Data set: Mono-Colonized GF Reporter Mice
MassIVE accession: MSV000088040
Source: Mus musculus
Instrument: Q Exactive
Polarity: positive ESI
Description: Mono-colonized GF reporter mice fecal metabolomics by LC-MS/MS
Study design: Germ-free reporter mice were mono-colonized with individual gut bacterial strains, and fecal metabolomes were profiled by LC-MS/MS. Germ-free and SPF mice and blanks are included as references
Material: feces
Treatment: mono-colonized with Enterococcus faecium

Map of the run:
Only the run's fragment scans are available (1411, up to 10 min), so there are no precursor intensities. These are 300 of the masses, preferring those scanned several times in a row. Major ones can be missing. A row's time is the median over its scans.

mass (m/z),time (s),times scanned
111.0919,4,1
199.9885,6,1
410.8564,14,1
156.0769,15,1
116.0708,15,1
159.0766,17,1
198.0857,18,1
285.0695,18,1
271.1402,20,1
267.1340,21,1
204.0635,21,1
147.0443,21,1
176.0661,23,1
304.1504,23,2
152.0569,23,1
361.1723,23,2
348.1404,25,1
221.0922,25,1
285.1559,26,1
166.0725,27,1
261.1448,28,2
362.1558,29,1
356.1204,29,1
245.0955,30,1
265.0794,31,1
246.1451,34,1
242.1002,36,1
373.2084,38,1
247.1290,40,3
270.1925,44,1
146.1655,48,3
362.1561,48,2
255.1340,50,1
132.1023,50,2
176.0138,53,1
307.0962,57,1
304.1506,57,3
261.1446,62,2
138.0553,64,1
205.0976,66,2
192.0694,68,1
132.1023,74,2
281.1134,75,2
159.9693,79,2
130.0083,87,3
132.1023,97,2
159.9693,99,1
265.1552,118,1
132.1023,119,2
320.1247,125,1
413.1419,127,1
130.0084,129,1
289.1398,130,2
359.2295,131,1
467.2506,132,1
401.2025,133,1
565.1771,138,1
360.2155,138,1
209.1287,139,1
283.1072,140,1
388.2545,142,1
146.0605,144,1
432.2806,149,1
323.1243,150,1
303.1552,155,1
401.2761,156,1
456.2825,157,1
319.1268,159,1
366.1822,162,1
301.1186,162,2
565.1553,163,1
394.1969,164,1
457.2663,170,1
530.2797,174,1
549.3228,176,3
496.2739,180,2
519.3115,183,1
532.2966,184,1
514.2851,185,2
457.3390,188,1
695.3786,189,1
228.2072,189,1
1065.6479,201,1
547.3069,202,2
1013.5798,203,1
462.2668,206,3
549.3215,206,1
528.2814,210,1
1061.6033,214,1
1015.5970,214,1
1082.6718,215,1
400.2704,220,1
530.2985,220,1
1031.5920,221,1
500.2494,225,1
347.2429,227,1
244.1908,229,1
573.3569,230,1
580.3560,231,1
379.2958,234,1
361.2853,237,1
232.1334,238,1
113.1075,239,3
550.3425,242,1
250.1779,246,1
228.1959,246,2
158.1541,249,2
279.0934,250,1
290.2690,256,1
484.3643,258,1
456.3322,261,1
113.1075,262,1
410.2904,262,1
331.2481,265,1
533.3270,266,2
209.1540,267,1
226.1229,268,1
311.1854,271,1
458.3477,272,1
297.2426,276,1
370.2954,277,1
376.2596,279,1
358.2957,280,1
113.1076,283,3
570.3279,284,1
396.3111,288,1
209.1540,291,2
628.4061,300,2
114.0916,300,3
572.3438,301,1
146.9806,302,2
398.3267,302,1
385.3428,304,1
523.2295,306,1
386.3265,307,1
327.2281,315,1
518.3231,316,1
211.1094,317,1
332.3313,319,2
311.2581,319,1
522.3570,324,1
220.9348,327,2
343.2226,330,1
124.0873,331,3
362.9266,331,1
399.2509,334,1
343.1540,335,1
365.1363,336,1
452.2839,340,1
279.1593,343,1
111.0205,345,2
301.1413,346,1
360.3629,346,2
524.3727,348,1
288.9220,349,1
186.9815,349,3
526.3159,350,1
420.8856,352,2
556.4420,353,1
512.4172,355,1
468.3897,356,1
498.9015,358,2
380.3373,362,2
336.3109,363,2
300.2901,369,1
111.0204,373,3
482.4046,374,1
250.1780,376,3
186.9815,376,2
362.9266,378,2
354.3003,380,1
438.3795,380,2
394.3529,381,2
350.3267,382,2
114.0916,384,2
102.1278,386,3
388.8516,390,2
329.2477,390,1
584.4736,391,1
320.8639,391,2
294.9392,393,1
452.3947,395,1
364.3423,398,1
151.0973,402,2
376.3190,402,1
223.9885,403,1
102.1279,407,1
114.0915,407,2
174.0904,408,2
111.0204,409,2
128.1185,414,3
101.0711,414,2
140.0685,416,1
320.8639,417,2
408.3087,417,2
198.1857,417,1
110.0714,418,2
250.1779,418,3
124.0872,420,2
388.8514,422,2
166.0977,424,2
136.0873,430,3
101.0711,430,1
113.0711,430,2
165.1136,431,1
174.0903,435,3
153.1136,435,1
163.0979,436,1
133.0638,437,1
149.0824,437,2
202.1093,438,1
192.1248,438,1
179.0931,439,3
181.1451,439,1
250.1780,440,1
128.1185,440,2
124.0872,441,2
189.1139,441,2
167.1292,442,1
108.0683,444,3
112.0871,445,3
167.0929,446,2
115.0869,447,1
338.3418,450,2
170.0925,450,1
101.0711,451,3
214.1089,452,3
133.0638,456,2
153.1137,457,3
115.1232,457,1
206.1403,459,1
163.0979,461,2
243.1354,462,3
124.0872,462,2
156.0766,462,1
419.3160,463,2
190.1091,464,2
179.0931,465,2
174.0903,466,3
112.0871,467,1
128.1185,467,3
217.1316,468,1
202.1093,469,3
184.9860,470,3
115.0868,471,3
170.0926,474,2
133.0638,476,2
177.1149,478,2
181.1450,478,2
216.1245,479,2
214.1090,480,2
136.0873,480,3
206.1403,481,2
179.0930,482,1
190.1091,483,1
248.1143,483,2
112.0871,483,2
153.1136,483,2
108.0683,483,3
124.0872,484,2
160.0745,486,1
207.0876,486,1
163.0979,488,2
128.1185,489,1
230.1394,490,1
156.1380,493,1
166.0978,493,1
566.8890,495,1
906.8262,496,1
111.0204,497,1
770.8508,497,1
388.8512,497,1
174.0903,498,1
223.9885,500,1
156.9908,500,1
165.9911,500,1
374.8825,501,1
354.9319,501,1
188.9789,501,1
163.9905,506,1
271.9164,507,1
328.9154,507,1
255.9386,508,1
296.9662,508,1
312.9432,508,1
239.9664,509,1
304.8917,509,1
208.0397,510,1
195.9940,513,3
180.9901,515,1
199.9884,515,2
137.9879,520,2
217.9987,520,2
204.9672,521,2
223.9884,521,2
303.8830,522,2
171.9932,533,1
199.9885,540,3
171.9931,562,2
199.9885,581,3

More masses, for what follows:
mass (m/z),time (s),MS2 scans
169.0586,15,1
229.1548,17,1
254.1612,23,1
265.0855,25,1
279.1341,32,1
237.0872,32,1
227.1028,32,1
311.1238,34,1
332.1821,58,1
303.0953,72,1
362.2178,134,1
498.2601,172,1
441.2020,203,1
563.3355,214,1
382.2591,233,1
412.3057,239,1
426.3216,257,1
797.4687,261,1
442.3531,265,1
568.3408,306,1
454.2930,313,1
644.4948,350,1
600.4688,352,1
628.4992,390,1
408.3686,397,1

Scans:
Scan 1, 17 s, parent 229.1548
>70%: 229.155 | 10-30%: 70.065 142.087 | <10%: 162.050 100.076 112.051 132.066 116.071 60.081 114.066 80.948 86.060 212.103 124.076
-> [M]+ of C11H21N2O3; best candidate, uncertain: Tmap, CC(C(=O)N1CCCC1C(=O)[O-])[N+](C)(C)C. Estimated probability 0.63.
Annotated peaks: 60.081: C3H10N+; 70.065: C4H8N+; 86.060: C4H8NO+; 100.076: C5H10NO+; 116.071: C5H10NO2+; 124.076: C7H10NO+; 132.066: C5H10NO3+ loss of C6H11N; 142.087: C7H12NO2+ loss of C4H9NO; 229.155: precursor
Ranked candidates for C11H20N2O3 [M]+: Tmap, CC(C(=O)N1CCCC1C(=O)[O-])[N+](C)(C)C 0.63; not listed 0.37

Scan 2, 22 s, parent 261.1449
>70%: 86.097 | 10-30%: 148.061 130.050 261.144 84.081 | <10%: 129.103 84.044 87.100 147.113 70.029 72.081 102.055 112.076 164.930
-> Level 2: Leu-Glu | C11H20N2O5 | [M+H]+ | CC(C)CC(N)C(=O)NC(CCC(=O)O)C(=O)O A positional isomer or stereoisomer could give the same spectrum.
Annotated peaks: 72.081: C4H10N+; 84.044: C4H6NO+; 84.081: C5H10N+; 86.097: C5H12N+; 102.055: C4H8NO2+; 129.103: C6H13N2O+; 130.050: C5H8NO3+; 147.113: C6H15N2O2+; 148.061: C5H10NO4+; 261.144: precursor

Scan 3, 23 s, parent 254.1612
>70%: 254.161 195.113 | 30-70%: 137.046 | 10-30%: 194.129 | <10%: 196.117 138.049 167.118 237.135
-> Tentatively Verpacamide A, NC(N)=NCCCC1NC(=O)C2CCCN2C1=O or a related isomer (C11H19N5O2, [M+H]+). Estimated probability 0.51.
Annotated peaks: 137.046: C5H5N4O+; 167.118: C9H15N2O+ loss of C2H5N3O; 194.129: C10H16N3O+ loss of CH4N2O; 195.113: C10H15N2O2+ loss of CH5N3; 237.135: C11H17N4O2+ loss of NH3; 254.161: precursor

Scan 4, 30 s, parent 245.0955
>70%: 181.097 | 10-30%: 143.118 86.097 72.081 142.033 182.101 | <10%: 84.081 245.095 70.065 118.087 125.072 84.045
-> Tentatively Cyclo(L-Pro-OMet), C[S+]([O-])CCC1NC(=O)C2CCCN2C1=O or a related isomer (C10H16N2O3S, [M+H]+). Estimated probability 0.60.
Annotated peaks: 70.065: C4H8N+; 72.081: C4H10N+; 84.045: C4H6NO+; 84.081: C5H10N+; 86.097: C5H12N+; 118.087: C5H12NO2+; 125.072: C6H9N2O+; 142.033: C6H8NOS+; 143.118: C7H15N2O+; 181.097: C9H13N2O2+ loss of CH4OS; 245.095: precursor

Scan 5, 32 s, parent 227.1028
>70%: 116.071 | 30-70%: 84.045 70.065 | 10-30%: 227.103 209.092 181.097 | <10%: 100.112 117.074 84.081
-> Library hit: PyroGlu-Pro; C10H14N2O4; [M+H]+; O=C1CCC(C(=O)N2CCCC2C(=O)O)N1.
Annotated peaks: 70.065: C4H8N+ pyrrolinium (proline/pyrrolidine immonium); 84.045: C4H6NO+; 84.081: C5H10N+; 116.071: C5H10NO2+; 181.097: C9H13N2O2+ loss of CH2O2; 209.092: C10H13N2O3+ loss of H2O; 227.103: precursor

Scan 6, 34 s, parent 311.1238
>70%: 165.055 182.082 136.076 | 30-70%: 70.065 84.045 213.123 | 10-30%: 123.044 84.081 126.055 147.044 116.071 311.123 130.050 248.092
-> [M+H]+ of C14H18N2O6. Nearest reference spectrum Glutamyltyrosine, C(c1ccc(O)cc1)C(N=C(O)CCC(N)C(=O)O)C(=O)O; the fit is partial, so an isomer is as likely.
Annotated peaks: 84.045: C4H6NO+; 123.044: C7H7O2+; 130.050: C5H8NO3+; 136.076: C8H10NO+; 147.044: C9H7O2+; 165.055: C9H9O3+; 182.082: C9H12NO3+; 248.092: C13H14NO4+ loss of CH5NO2; 311.123: precursor

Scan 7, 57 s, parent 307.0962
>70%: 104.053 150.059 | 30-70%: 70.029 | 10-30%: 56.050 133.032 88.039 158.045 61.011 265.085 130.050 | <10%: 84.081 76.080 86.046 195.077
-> Tentatively CSCCC(NC(=O)C(CC(=O)O)NC(C)=O)C(=O)O or a related isomer (C11H18N2O6S, [M+H]+). Estimated probability 0.67. Likely class: Carboxylic acids and derivatives.
Annotated peaks: 56.050: C3H6N+; 61.011: C2H5S+; 70.029: C3H4NO+; 84.081: C5H10N+; 88.039: C3H6NO2+; 104.053: C4H10NS+; 130.050: C5H8NO3+; 133.032: C5H9O2S+; 150.059: C5H12NO2S+; 158.045: C6H8NO4+; 195.077: C9H11N2O3+; 265.085: C9H17N2O5S+ loss of C2H2O

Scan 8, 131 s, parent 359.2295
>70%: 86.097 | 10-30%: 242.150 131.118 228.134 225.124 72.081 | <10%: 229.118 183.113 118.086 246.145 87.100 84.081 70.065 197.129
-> Tentatively Ile-Gln-Val, CCC(C)C(N)C(=O)NC(CCC(N)=O)C(=O)NC(C(=O)O)C(C)C or a related isomer (C16H30N4O5, [M+H]+). Estimated probability 0.52. Likely class: Carboxylic acids and derivatives.
Annotated peaks: 70.065: C4H8N+; 72.081: C4H10N+; 84.081: C5H10N+; 86.097: C5H12N+; 118.086: C5H12NO2+; 131.118: C6H15N2O+; 183.113: C9H15N2O2+; 197.129: C10H17N2O2+; 225.124: C11H17N2O3+; 228.134: C10H18N3O3+; 229.118: C10H17N2O4+; 242.150: C11H20N3O3+; 246.145: C10H20N3O4+
Ranked candidates for C16H30N4O5 [M+H]+: Ile-Gln-Val, CCC(C)C(N)C(=O)NC(CCC(N)=O)C(=O)NC(C(=O)O)C(C)C 0.38; Leu-Gln-Val, CC(C)CC(N)C(=O)NC(CCC(N)=O)C(=O)NC(C(=O)O)C(C)C 0.11; not listed 0.51

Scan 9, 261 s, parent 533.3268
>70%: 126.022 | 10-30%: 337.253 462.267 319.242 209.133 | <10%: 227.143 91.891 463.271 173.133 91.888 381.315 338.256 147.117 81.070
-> Tentatively Taurocholic acid, CC(CCC(=O)NCCS(=O)(=O)O)C1CCC2C3C(O)CC4CC(O)CCC4(C)C3CC(O)C12C or a related isomer (C26H45NO7S, [M+NH4]+). Estimated probability 0.67.
Annotated peaks: 81.070: C6H9+; 126.022: C2H8NO3S+; 147.117: C11H15+; 173.133: C13H17+; 227.143: C16H19O+; 462.267: C26H40NO4S+

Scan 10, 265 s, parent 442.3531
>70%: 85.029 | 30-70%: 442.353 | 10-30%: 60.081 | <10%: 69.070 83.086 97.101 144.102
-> Lipid: CAR 18:1;O (C25H47NO5, [M+H]+).
Annotated peaks: 60.081: C3H10N+; 69.070: C5H9+; 83.086: C6H11+; 85.029: C4H5O2+; 97.101: C7H13+; 144.102: C7H14NO2+; 442.353: precursor

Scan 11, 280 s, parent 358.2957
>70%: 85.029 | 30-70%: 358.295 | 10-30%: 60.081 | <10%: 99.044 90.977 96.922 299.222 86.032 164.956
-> Fragments are those of a acylcarnitine. Mass fits CAR 13:0, C20H39NO4, as [M+H]+.
Annotated peaks: 60.081: C3H10N+; 85.029: C4H5O2+; 99.044: C5H7O2+; 299.222: C17H31O4+ loss of C3H9N; 358.295: precursor

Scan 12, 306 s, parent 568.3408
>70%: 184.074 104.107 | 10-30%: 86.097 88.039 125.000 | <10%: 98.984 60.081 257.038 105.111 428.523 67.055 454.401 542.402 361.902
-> Lipid: LPC 22:6 (C30H50NO7P, [M+H]+).
Annotated peaks: 60.081: C3H10N+; 67.055: C5H7+; 86.097: C5H12N+; 88.039: C3H6NO2+; 98.984: H4O4P+; 104.107: C5H14NO+; 125.000: C2H6O4P+; 184.074: C5H15NO4P+

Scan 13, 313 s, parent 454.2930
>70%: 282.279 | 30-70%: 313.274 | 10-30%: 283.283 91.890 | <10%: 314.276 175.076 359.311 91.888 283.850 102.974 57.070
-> lysophosphatidylethanolamine; LPE 16:0; C21H44NO7P; [M+H]+.
Annotated peaks: 57.070: C4H9+; 175.076: C11H11O2+; 282.279: C18H36NO+; 313.274: C19H37O3+

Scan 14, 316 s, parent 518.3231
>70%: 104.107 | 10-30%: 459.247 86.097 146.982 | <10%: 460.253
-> [M+Na]+ of LPC 16:0, C24H50NO7P; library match, given at the level the spectrum supports.
Annotated peaks: 86.097: C5H12N+; 104.107: C5H14NO+; 146.982: C2H5NaO4P+; 459.247: C21H41NaO7P+ loss of C3H9N

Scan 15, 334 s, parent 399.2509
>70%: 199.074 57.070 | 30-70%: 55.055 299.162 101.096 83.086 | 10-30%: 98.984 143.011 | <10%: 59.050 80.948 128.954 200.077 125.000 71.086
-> C18H39O7P, seen as [M+H]+; assigned to Tri(butoxyethyl)phosphate, CCCCOCCOP(=O)(OCCOCCCC)OCCOCCCC. Estimated probability 0.96.
Annotated peaks: 55.055: C4H7+; 57.070: C4H9+; 59.050: C3H7O+; 71.086: C5H11+; 83.086: C6H11+; 98.984: H4O4P+; 101.096: C6H13O+; 125.000: C2H6O4P+; 143.011: C2H8O5P+; 199.074: C6H16O5P+; 299.162: C12H28O6P+
Ranked candidates for C18H39O7P [M+H]+: Tri(butoxyethyl)phosphate, CCCCOCCOP(=O)(OCCOCCCC)OCCOCCCC 0.96; not listed 0.04

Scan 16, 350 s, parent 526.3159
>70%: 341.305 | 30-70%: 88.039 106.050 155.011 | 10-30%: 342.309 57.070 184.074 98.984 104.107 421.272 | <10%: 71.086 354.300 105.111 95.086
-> Tentatively the lipid LPS 18:0 (C24H48NO9P, [M+H]+). Estimated probability 0.67.
Annotated peaks: 57.070: C4H9+; 71.086: C5H11+; 88.039: C3H6NO2+; 95.086: C7H11+; 98.984: H4O4P+; 104.107: C5H14NO+; 106.050: C3H8NO3+; 155.011: C3H8O5P+; 184.074: C5H15NO4P+; 341.305: C21H41O3+; 354.300: C21H40NO3+; 421.272: C21H42O6P+

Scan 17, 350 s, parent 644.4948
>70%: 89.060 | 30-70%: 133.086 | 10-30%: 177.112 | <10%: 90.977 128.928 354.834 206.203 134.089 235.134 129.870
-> Tentatively CCCCCCCCCCCCOCCOCCOCCOCCOCCOCCOCCOCCOCCOCCO or a related isomer (C32H66O11, [M+NH4]+). Estimated probability 0.64.
Annotated peaks: 89.060: C4H9O2+; 133.086: C6H13O3+; 177.112: C8H17O4+; 235.134: C14H19O3+

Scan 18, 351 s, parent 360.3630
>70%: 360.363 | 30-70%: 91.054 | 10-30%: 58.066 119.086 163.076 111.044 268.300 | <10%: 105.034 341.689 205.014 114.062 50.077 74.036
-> [M]+ of C25H46N: Cetalkonium, CCCCCCCCCCCCCCCC[N+](C)(C)Cc1ccccc1, or an isomer much like it. Estimated probability 0.90.
Annotated peaks: 58.066: C3H8N+; 91.054: C7H7+; 119.086: C9H11+; 268.300: C18H38N+ loss of C7H8; 360.363: precursor

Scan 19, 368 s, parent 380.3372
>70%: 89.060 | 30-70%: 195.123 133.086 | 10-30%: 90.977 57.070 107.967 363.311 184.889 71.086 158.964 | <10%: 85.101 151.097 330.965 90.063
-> [M+NH4]+ of C20H42O5; probably 3,6,9,12-Tetraoxatetracosan-1-ol, CCCCCCCCCCCCOCCOCCOCCOCCO or a near isomer. Estimated probability 0.82. Likely class: Organooxygen compounds.
Annotated peaks: 57.070: C4H9+; 71.086: C5H11+; 85.101: C6H13+; 151.097: C6H15O4+; 195.123: C8H19O5+; 363.311: C20H43O5+ loss of NH3

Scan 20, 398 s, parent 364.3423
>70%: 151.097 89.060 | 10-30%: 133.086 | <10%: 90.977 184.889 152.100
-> Tentatively 2-[2-(2-tetradecoxyethoxy)ethoxy]ethanol, CCCCCCCCCCCCCCOCCOCCOCCO or a related isomer (C20H42O4, [M+NH4]+). Estimated probability 0.52.
Annotated peaks: 151.097: C6H15O4+

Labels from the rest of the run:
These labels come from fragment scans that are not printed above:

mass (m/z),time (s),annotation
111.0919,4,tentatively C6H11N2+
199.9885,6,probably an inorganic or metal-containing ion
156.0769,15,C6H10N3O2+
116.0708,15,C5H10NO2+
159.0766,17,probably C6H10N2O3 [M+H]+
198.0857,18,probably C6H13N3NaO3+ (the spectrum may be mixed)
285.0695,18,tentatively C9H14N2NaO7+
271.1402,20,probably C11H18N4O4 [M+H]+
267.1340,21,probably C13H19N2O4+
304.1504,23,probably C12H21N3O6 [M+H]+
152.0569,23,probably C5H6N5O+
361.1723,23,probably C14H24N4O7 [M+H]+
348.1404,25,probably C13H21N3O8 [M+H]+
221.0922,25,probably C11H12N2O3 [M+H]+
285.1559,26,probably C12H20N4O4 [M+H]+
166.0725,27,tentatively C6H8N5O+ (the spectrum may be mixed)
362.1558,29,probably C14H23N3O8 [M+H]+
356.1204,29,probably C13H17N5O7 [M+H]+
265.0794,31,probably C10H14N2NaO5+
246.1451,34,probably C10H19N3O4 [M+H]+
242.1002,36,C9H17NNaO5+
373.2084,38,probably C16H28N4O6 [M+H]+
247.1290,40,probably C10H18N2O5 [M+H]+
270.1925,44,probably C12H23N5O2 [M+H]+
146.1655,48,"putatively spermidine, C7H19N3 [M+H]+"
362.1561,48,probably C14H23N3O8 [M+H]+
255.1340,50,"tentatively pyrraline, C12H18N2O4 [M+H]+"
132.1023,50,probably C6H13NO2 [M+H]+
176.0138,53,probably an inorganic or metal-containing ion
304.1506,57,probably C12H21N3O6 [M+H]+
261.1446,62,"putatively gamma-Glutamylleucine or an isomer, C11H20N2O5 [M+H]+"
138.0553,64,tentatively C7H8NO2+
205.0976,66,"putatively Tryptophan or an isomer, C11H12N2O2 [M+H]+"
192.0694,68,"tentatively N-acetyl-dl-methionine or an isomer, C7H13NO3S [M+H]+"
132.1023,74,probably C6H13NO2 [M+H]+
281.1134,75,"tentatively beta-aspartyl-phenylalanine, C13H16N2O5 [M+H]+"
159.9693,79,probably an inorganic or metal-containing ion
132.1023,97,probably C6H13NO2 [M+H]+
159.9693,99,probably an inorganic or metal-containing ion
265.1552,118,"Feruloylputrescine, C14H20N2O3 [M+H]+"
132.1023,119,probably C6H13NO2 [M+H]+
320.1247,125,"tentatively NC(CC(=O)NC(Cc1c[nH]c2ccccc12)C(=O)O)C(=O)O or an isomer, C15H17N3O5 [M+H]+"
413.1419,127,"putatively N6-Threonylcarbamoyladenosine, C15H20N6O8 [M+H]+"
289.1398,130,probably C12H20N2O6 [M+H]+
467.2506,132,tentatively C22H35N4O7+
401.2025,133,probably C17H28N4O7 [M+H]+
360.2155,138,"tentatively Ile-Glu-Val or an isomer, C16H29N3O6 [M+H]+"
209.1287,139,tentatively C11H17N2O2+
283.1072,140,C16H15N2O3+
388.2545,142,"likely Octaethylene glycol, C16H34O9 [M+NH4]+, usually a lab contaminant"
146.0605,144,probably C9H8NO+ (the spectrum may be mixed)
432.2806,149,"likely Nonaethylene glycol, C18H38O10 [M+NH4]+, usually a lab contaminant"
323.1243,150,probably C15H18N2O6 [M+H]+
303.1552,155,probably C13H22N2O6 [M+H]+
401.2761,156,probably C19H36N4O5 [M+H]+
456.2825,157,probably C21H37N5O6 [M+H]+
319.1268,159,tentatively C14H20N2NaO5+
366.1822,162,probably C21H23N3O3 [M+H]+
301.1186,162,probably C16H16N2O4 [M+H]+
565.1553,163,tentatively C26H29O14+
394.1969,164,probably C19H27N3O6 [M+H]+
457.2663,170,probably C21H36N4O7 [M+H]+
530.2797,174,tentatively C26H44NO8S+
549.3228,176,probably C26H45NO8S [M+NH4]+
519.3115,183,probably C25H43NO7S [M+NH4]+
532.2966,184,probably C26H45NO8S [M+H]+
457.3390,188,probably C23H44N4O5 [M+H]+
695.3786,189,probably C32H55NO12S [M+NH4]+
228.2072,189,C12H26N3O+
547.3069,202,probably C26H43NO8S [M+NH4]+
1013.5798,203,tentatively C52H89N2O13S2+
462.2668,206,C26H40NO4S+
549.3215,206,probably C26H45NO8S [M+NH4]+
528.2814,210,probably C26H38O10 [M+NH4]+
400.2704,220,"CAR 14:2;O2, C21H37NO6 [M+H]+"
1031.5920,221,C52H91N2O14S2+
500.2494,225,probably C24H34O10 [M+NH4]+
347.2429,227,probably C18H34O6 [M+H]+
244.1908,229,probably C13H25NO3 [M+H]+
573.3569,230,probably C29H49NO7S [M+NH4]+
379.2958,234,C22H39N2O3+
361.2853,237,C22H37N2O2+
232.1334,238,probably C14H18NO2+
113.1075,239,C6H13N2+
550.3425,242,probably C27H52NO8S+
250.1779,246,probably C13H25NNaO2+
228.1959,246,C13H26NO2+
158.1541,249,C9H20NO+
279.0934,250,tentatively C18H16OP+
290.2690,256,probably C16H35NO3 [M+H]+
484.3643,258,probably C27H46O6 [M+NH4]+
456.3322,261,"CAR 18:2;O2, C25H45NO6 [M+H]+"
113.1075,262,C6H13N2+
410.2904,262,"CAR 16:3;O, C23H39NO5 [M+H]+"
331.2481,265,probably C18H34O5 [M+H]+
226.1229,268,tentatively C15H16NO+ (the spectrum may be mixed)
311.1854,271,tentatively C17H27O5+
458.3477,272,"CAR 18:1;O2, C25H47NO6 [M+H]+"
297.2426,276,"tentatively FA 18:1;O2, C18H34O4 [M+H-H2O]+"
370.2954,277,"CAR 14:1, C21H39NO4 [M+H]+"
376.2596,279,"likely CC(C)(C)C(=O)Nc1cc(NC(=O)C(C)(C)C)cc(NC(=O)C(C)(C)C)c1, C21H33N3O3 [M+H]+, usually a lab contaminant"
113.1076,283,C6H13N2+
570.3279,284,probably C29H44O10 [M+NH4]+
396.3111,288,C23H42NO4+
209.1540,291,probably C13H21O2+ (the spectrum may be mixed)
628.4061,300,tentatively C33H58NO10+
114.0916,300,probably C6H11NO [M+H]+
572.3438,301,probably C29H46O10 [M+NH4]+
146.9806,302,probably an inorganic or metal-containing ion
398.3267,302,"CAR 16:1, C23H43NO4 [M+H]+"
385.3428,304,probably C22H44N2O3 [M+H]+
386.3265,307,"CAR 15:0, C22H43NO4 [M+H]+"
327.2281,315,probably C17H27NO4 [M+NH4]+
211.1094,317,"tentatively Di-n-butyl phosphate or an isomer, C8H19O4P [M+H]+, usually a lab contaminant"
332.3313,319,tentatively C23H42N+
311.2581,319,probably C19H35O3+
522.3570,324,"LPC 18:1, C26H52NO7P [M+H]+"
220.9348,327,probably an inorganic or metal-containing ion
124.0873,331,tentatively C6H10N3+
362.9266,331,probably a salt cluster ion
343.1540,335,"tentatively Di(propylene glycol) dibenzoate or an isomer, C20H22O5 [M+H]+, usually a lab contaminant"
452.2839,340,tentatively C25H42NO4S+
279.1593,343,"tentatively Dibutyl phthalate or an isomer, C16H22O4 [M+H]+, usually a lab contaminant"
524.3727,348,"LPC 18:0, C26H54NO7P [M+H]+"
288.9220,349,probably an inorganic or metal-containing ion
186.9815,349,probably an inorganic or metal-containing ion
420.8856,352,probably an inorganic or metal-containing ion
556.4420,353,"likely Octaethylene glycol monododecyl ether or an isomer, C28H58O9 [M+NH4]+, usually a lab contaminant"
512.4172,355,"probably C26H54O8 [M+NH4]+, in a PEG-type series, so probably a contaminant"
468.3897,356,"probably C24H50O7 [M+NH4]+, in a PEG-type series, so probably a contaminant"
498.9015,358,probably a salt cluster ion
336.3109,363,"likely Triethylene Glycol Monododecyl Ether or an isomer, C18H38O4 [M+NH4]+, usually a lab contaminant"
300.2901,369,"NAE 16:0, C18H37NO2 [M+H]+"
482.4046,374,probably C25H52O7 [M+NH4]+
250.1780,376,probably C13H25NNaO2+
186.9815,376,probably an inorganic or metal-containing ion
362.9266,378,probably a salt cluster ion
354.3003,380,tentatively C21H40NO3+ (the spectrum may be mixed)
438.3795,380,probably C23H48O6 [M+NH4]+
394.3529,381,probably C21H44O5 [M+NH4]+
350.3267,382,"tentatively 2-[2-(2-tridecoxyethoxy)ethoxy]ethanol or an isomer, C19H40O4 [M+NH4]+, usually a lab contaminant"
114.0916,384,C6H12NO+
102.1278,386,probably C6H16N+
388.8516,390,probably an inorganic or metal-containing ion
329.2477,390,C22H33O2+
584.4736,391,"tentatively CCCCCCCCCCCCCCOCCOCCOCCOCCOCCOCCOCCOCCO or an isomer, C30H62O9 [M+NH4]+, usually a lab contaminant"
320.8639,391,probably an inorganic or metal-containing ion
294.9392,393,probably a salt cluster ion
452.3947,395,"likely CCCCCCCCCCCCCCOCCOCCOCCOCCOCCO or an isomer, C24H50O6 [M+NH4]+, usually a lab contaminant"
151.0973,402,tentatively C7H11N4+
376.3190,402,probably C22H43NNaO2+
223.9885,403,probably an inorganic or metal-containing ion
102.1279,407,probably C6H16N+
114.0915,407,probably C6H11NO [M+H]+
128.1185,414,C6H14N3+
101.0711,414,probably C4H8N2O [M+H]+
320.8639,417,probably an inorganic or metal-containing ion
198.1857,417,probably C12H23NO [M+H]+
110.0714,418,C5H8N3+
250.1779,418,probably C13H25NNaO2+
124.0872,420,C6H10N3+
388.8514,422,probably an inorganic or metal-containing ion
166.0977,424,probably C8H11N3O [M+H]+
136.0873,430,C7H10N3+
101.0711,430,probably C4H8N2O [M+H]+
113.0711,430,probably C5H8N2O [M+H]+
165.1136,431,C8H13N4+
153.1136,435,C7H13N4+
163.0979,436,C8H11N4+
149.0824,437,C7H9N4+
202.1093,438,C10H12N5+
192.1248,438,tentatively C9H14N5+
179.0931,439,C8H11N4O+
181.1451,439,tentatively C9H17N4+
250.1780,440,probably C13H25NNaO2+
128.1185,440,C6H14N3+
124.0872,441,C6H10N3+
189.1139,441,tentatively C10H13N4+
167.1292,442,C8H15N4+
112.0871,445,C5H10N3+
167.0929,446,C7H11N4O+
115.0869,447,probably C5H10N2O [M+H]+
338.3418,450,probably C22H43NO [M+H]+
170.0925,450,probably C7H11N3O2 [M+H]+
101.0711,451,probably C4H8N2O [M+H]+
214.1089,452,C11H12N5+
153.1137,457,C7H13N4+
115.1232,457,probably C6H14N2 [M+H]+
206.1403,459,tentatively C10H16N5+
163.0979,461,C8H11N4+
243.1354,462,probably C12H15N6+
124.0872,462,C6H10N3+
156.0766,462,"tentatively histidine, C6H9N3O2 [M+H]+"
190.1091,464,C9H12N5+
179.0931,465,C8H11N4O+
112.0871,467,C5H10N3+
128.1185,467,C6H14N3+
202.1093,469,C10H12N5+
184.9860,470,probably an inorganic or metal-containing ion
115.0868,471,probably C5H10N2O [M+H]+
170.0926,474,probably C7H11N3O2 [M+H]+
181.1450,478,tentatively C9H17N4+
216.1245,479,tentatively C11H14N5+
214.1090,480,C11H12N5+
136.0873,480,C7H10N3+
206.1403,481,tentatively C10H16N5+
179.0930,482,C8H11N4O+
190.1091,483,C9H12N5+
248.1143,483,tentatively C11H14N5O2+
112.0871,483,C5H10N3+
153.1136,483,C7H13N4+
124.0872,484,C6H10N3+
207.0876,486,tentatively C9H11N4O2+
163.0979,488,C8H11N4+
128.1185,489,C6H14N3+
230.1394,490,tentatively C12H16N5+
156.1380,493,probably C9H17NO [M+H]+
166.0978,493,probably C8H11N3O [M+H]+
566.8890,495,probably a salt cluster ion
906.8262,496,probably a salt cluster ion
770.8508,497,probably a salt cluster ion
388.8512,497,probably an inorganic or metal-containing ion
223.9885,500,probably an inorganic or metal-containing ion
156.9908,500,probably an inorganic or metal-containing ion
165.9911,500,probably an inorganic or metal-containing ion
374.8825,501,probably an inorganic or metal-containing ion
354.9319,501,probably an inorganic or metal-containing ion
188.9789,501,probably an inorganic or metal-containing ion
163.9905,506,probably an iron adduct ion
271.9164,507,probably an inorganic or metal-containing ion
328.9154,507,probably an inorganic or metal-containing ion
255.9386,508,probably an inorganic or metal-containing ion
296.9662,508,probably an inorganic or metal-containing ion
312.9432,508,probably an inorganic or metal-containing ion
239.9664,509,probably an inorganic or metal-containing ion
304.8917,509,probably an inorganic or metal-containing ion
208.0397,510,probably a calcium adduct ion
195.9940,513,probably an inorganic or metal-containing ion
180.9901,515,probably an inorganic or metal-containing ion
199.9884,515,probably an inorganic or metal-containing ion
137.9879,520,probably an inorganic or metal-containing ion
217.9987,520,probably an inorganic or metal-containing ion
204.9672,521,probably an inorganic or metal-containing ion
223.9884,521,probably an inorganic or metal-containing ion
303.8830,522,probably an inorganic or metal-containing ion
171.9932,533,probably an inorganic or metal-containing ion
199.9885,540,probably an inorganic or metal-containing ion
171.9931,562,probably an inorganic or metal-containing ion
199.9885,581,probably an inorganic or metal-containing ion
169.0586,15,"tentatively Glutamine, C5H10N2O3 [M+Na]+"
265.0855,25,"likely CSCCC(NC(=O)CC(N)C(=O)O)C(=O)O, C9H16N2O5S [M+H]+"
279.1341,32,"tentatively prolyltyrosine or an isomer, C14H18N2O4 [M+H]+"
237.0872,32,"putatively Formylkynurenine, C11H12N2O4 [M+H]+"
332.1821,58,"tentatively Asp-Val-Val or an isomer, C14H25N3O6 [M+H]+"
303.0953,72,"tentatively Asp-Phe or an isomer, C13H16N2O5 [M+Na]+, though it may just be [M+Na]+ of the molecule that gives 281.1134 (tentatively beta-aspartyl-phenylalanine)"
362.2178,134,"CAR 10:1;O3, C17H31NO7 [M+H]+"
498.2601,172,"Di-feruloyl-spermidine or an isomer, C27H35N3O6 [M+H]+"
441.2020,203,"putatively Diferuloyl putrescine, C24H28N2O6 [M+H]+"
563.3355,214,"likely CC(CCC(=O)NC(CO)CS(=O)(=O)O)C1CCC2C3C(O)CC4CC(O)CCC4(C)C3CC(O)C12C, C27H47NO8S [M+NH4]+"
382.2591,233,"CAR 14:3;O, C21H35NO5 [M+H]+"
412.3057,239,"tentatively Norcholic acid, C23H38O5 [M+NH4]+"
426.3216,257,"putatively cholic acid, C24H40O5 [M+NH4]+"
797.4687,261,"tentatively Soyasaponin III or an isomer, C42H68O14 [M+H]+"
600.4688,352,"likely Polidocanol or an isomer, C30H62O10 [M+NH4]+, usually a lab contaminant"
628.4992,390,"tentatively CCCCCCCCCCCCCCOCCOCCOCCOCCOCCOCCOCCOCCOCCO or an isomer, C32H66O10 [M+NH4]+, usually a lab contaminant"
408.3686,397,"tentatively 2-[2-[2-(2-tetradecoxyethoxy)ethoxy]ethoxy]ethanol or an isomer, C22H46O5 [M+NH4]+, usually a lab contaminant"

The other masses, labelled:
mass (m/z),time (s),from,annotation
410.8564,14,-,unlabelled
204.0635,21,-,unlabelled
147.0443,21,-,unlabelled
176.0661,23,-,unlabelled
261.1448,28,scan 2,"putatively Leu-Glu or an isomer, C11H20N2O5 [M+H]+"
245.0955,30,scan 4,"tentatively Cyclo(L-Pro-OMet) or an isomer, C10H16N2O3S [M+H]+"
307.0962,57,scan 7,"tentatively CSCCC(NC(=O)C(CC(=O)O)NC(C)=O)C(=O)O or an isomer, C11H18N2O6S [M+H]+"
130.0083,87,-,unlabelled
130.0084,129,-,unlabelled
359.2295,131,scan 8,"tentatively Ile-Gln-Val or an isomer, C16H30N4O5 [M+H]+"
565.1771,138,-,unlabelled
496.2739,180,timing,probably [M+H-2H2O]+ of the molecule that gives 532.2966 (C26H45NO8S)
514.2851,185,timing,probably [M+H-H2O]+ of the molecule that gives 532.2966 (C26H45NO8S)
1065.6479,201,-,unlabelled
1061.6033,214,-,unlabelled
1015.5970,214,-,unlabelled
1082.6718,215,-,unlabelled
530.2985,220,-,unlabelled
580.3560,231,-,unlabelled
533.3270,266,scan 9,"tentatively Taurocholic acid or an isomer, C26H45NO7S [M+NH4]+"
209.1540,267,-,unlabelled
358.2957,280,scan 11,"CAR 13:0, C20H39NO4 [M+H]+"
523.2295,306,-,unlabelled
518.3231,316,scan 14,"putatively LPC 16:0, C24H50NO7P [M+Na]+"
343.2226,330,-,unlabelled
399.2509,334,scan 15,"Tri(butoxyethyl)phosphate, C18H39O7P [M+H]+, usually a lab contaminant"
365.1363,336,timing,"probably [M+Na]+ of the molecule that gives 343.1540 (tentatively Di(propylene glycol) dibenzoate or an isomer), usually a lab contaminant"
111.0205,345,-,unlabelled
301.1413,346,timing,"probably [M+Na]+ of the molecule that gives 279.1593 (tentatively Dibutyl phthalate or an isomer), usually a lab contaminant"
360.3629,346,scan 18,"Cetalkonium or an isomer, C25H46N [M]+, usually a lab contaminant"
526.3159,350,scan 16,"tentatively LPS 18:0, C24H48NO9P [M+H]+"
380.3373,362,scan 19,"likely 3,6,9,12-Tetraoxatetracosan-1-ol or an isomer, C20H42O5 [M+NH4]+, usually a lab contaminant"
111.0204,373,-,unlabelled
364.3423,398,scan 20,"tentatively 2-[2-(2-tetradecoxyethoxy)ethoxy]ethanol or an isomer, C20H42O4 [M+NH4]+, usually a lab contaminant"
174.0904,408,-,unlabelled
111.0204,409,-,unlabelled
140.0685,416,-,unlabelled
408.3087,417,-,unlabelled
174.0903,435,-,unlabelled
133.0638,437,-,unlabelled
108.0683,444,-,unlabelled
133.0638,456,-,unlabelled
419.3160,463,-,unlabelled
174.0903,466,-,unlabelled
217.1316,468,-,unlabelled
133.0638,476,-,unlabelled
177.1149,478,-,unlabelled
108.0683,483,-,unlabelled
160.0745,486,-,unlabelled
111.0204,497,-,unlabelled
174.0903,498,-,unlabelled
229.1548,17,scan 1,"tentatively Tmap, C11H21N2O3 [M]+"
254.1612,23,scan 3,"tentatively Verpacamide A or an isomer, C11H19N5O2 [M+H]+"
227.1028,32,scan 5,"putatively PyroGlu-Pro, C10H14N2O4 [M+H]+"
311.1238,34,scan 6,"tentatively Glutamyltyrosine or an isomer, C14H18N2O6 [M+H]+"
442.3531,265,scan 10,"CAR 18:1;O, C25H47NO5 [M+H]+"
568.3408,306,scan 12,"LPC 22:6, C30H50NO7P [M+H]+"
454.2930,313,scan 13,"LPE 16:0, C21H44NO7P [M+H]+"
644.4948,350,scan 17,"tentatively CCCCCCCCCCCCOCCOCCOCCOCCOCCOCCOCCOCCOCCOCCO or an isomer, C32H66O11 [M+NH4]+, usually a lab contaminant"

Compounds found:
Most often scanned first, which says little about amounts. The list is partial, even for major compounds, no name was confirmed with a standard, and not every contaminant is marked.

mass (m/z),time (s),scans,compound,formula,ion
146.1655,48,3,putatively spermidine,C7H19N3,[M+H]+
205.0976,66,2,putatively Tryptophan or an isomer,C11H12N2O2,[M+H]+
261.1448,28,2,putatively Leu-Glu or an isomer,C11H20N2O5,[M+H]+
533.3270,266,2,tentatively Taurocholic acid or an isomer,C26H45NO7S,[M+NH4]+
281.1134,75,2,tentatively beta-aspartyl-phenylalanine,C13H16N2O5,[M+H]+
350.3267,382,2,"tentatively 2-[2-(2-tridecoxyethoxy)ethoxy]ethanol or an isomer, usually a lab contaminant",C19H40O4,[M+NH4]+
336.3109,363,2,"likely Triethylene Glycol Monododecyl Ether or an isomer, usually a lab contaminant",C18H38O4,[M+NH4]+
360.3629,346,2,"Cetalkonium or an isomer, usually a lab contaminant",C25H46N,[M]+
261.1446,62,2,putatively gamma-Glutamylleucine or an isomer,C11H20N2O5,[M+H]+
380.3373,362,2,"likely 3,6,9,12-Tetraoxatetracosan-1-ol or an isomer, usually a lab contaminant",C20H42O5,[M+NH4]+
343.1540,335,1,"tentatively Di(propylene glycol) dibenzoate or an isomer, usually a lab contaminant",C20H22O5,[M+H]+
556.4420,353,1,"likely Octaethylene glycol monododecyl ether or an isomer, usually a lab contaminant",C28H58O9,[M+NH4]+
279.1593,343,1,"tentatively Dibutyl phthalate or an isomer, usually a lab contaminant",C16H22O4,[M+H]+
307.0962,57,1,tentatively CSCCC(NC(=O)C(CC(=O)O)NC(C)=O)C(=O)O or an isomer,C11H18N2O6S,[M+H]+
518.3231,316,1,putatively LPC 16:0,C24H50NO7P,[M+Na]+
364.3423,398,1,"tentatively 2-[2-(2-tetradecoxyethoxy)ethoxy]ethanol or an isomer, usually a lab contaminant",C20H42O4,[M+NH4]+
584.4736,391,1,"tentatively CCCCCCCCCCCCCCOCCOCCOCCOCCOCCOCCOCCOCCO or an isomer, usually a lab contaminant",C30H62O9,[M+NH4]+
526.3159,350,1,tentatively LPS 18:0,C24H48NO9P,[M+H]+
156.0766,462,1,tentatively histidine,C6H9N3O2,[M+H]+
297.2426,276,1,tentatively FA 18:1;O2,C18H34O4,[M+H-H2O]+
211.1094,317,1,"tentatively Di-n-butyl phosphate or an isomer, usually a lab contaminant",C8H19O4P,[M+H]+
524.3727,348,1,LPC 18:0,C26H54NO7P,[M+H]+
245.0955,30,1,tentatively Cyclo(L-Pro-OMet) or an isomer,C10H16N2O3S,[M+H]+
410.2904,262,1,CAR 16:3;O,C23H39NO5,[M+H]+
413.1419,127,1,putatively N6-Threonylcarbamoyladenosine,C15H20N6O8,[M+H]+
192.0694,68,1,tentatively N-acetyl-dl-methionine or an isomer,C7H13NO3S,[M+H]+
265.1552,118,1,Feruloylputrescine,C14H20N2O3,[M+H]+
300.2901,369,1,NAE 16:0,C18H37NO2,[M+H]+
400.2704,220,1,CAR 14:2;O2,C21H37NO6,[M+H]+
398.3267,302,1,CAR 16:1,C23H43NO4,[M+H]+
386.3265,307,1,CAR 15:0,C22H43NO4,[M+H]+
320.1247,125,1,tentatively NC(CC(=O)NC(Cc1c[nH]c2ccccc12)C(=O)O)C(=O)O or an isomer,C15H17N3O5,[M+H]+
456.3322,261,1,CAR 18:2;O2,C25H45NO6,[M+H]+
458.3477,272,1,CAR 18:1;O2,C25H47NO6,[M+H]+
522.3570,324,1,LPC 18:1,C26H52NO7P,[M+H]+
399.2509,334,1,"Tri(butoxyethyl)phosphate, usually a lab contaminant",C18H39O7P,[M+H]+
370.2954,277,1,CAR 14:1,C21H39NO4,[M+H]+
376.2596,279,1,"likely CC(C)(C)C(=O)Nc1cc(NC(=O)C(C)(C)C)cc(NC(=O)C(C)(C)C)c1, usually a lab contaminant",C21H33N3O3,[M+H]+
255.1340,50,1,tentatively pyrraline,C12H18N2O4,[M+H]+
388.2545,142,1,"likely Octaethylene glycol, usually a lab contaminant",C16H34O9,[M+NH4]+
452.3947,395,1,"likely CCCCCCCCCCCCCCOCCOCCOCCOCCOCCO or an isomer, usually a lab contaminant",C24H50O6,[M+NH4]+
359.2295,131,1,tentatively Ile-Gln-Val or an isomer,C16H30N4O5,[M+H]+
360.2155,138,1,tentatively Ile-Glu-Val or an isomer,C16H29N3O6,[M+H]+
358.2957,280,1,CAR 13:0,C20H39NO4,[M+H]+
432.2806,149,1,"likely Nonaethylene glycol, usually a lab contaminant",C18H38O10,[M+NH4]+
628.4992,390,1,"tentatively CCCCCCCCCCCCCCOCCOCCOCCOCCOCCOCCOCCOCCOCCO or an isomer, usually a lab contaminant",C32H66O10,[M+NH4]+
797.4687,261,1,tentatively Soyasaponin III or an isomer,C42H68O14,[M+H]+
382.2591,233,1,CAR 14:3;O,C21H35NO5,[M+H]+
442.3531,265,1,CAR 18:1;O,C25H47NO5,[M+H]+
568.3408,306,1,LPC 22:6,C30H50NO7P,[M+H]+
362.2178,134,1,CAR 10:1;O3,C17H31NO7,[M+H]+
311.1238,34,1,tentatively Glutamyltyrosine or an isomer,C14H18N2O6,[M+H]+
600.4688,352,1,"likely Polidocanol or an isomer, usually a lab contaminant",C30H62O10,[M+NH4]+
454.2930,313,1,LPE 16:0,C21H44NO7P,[M+H]+
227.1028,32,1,putatively PyroGlu-Pro,C10H14N2O4,[M+H]+
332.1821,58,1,tentatively Asp-Val-Val or an isomer,C14H25N3O6,[M+H]+
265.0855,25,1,likely CSCCC(NC(=O)CC(N)C(=O)O)C(=O)O,C9H16N2O5S,[M+H]+
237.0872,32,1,putatively Formylkynurenine,C11H12N2O4,[M+H]+
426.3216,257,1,putatively cholic acid,C24H40O5,[M+NH4]+
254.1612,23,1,tentatively Verpacamide A or an isomer,C11H19N5O2,[M+H]+
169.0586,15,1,tentatively Glutamine,C5H10N2O3,[M+Na]+
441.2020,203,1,putatively Diferuloyl putrescine,C24H28N2O6,[M+H]+
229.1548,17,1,tentatively Tmap,C11H21N2O3,[M]+
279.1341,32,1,tentatively prolyltyrosine or an isomer,C14H18N2O4,[M+H]+
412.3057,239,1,tentatively Norcholic acid,C23H38O5,[M+NH4]+
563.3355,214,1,likely CC(CCC(=O)NC(CO)CS(=O)(=O)O)C1CCC2C3C(O)CC4CC(O)CCC4(C)C3CC(O)C12C,C27H47NO8S,[M+NH4]+
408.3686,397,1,"tentatively 2-[2-[2-(2-tetradecoxyethoxy)ethoxy]ethoxy]ethanol or an isomer, usually a lab contaminant",C22H46O5,[M+NH4]+
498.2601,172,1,Di-feruloyl-spermidine or an isomer,C27H35N3O6,[M+H]+
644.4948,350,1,"tentatively CCCCCCCCCCCCOCCOCCOCCOCCOCCOCCOCCOCCOCCOCCO or an isomer, usually a lab contaminant",C32H66O11,[M+NH4]+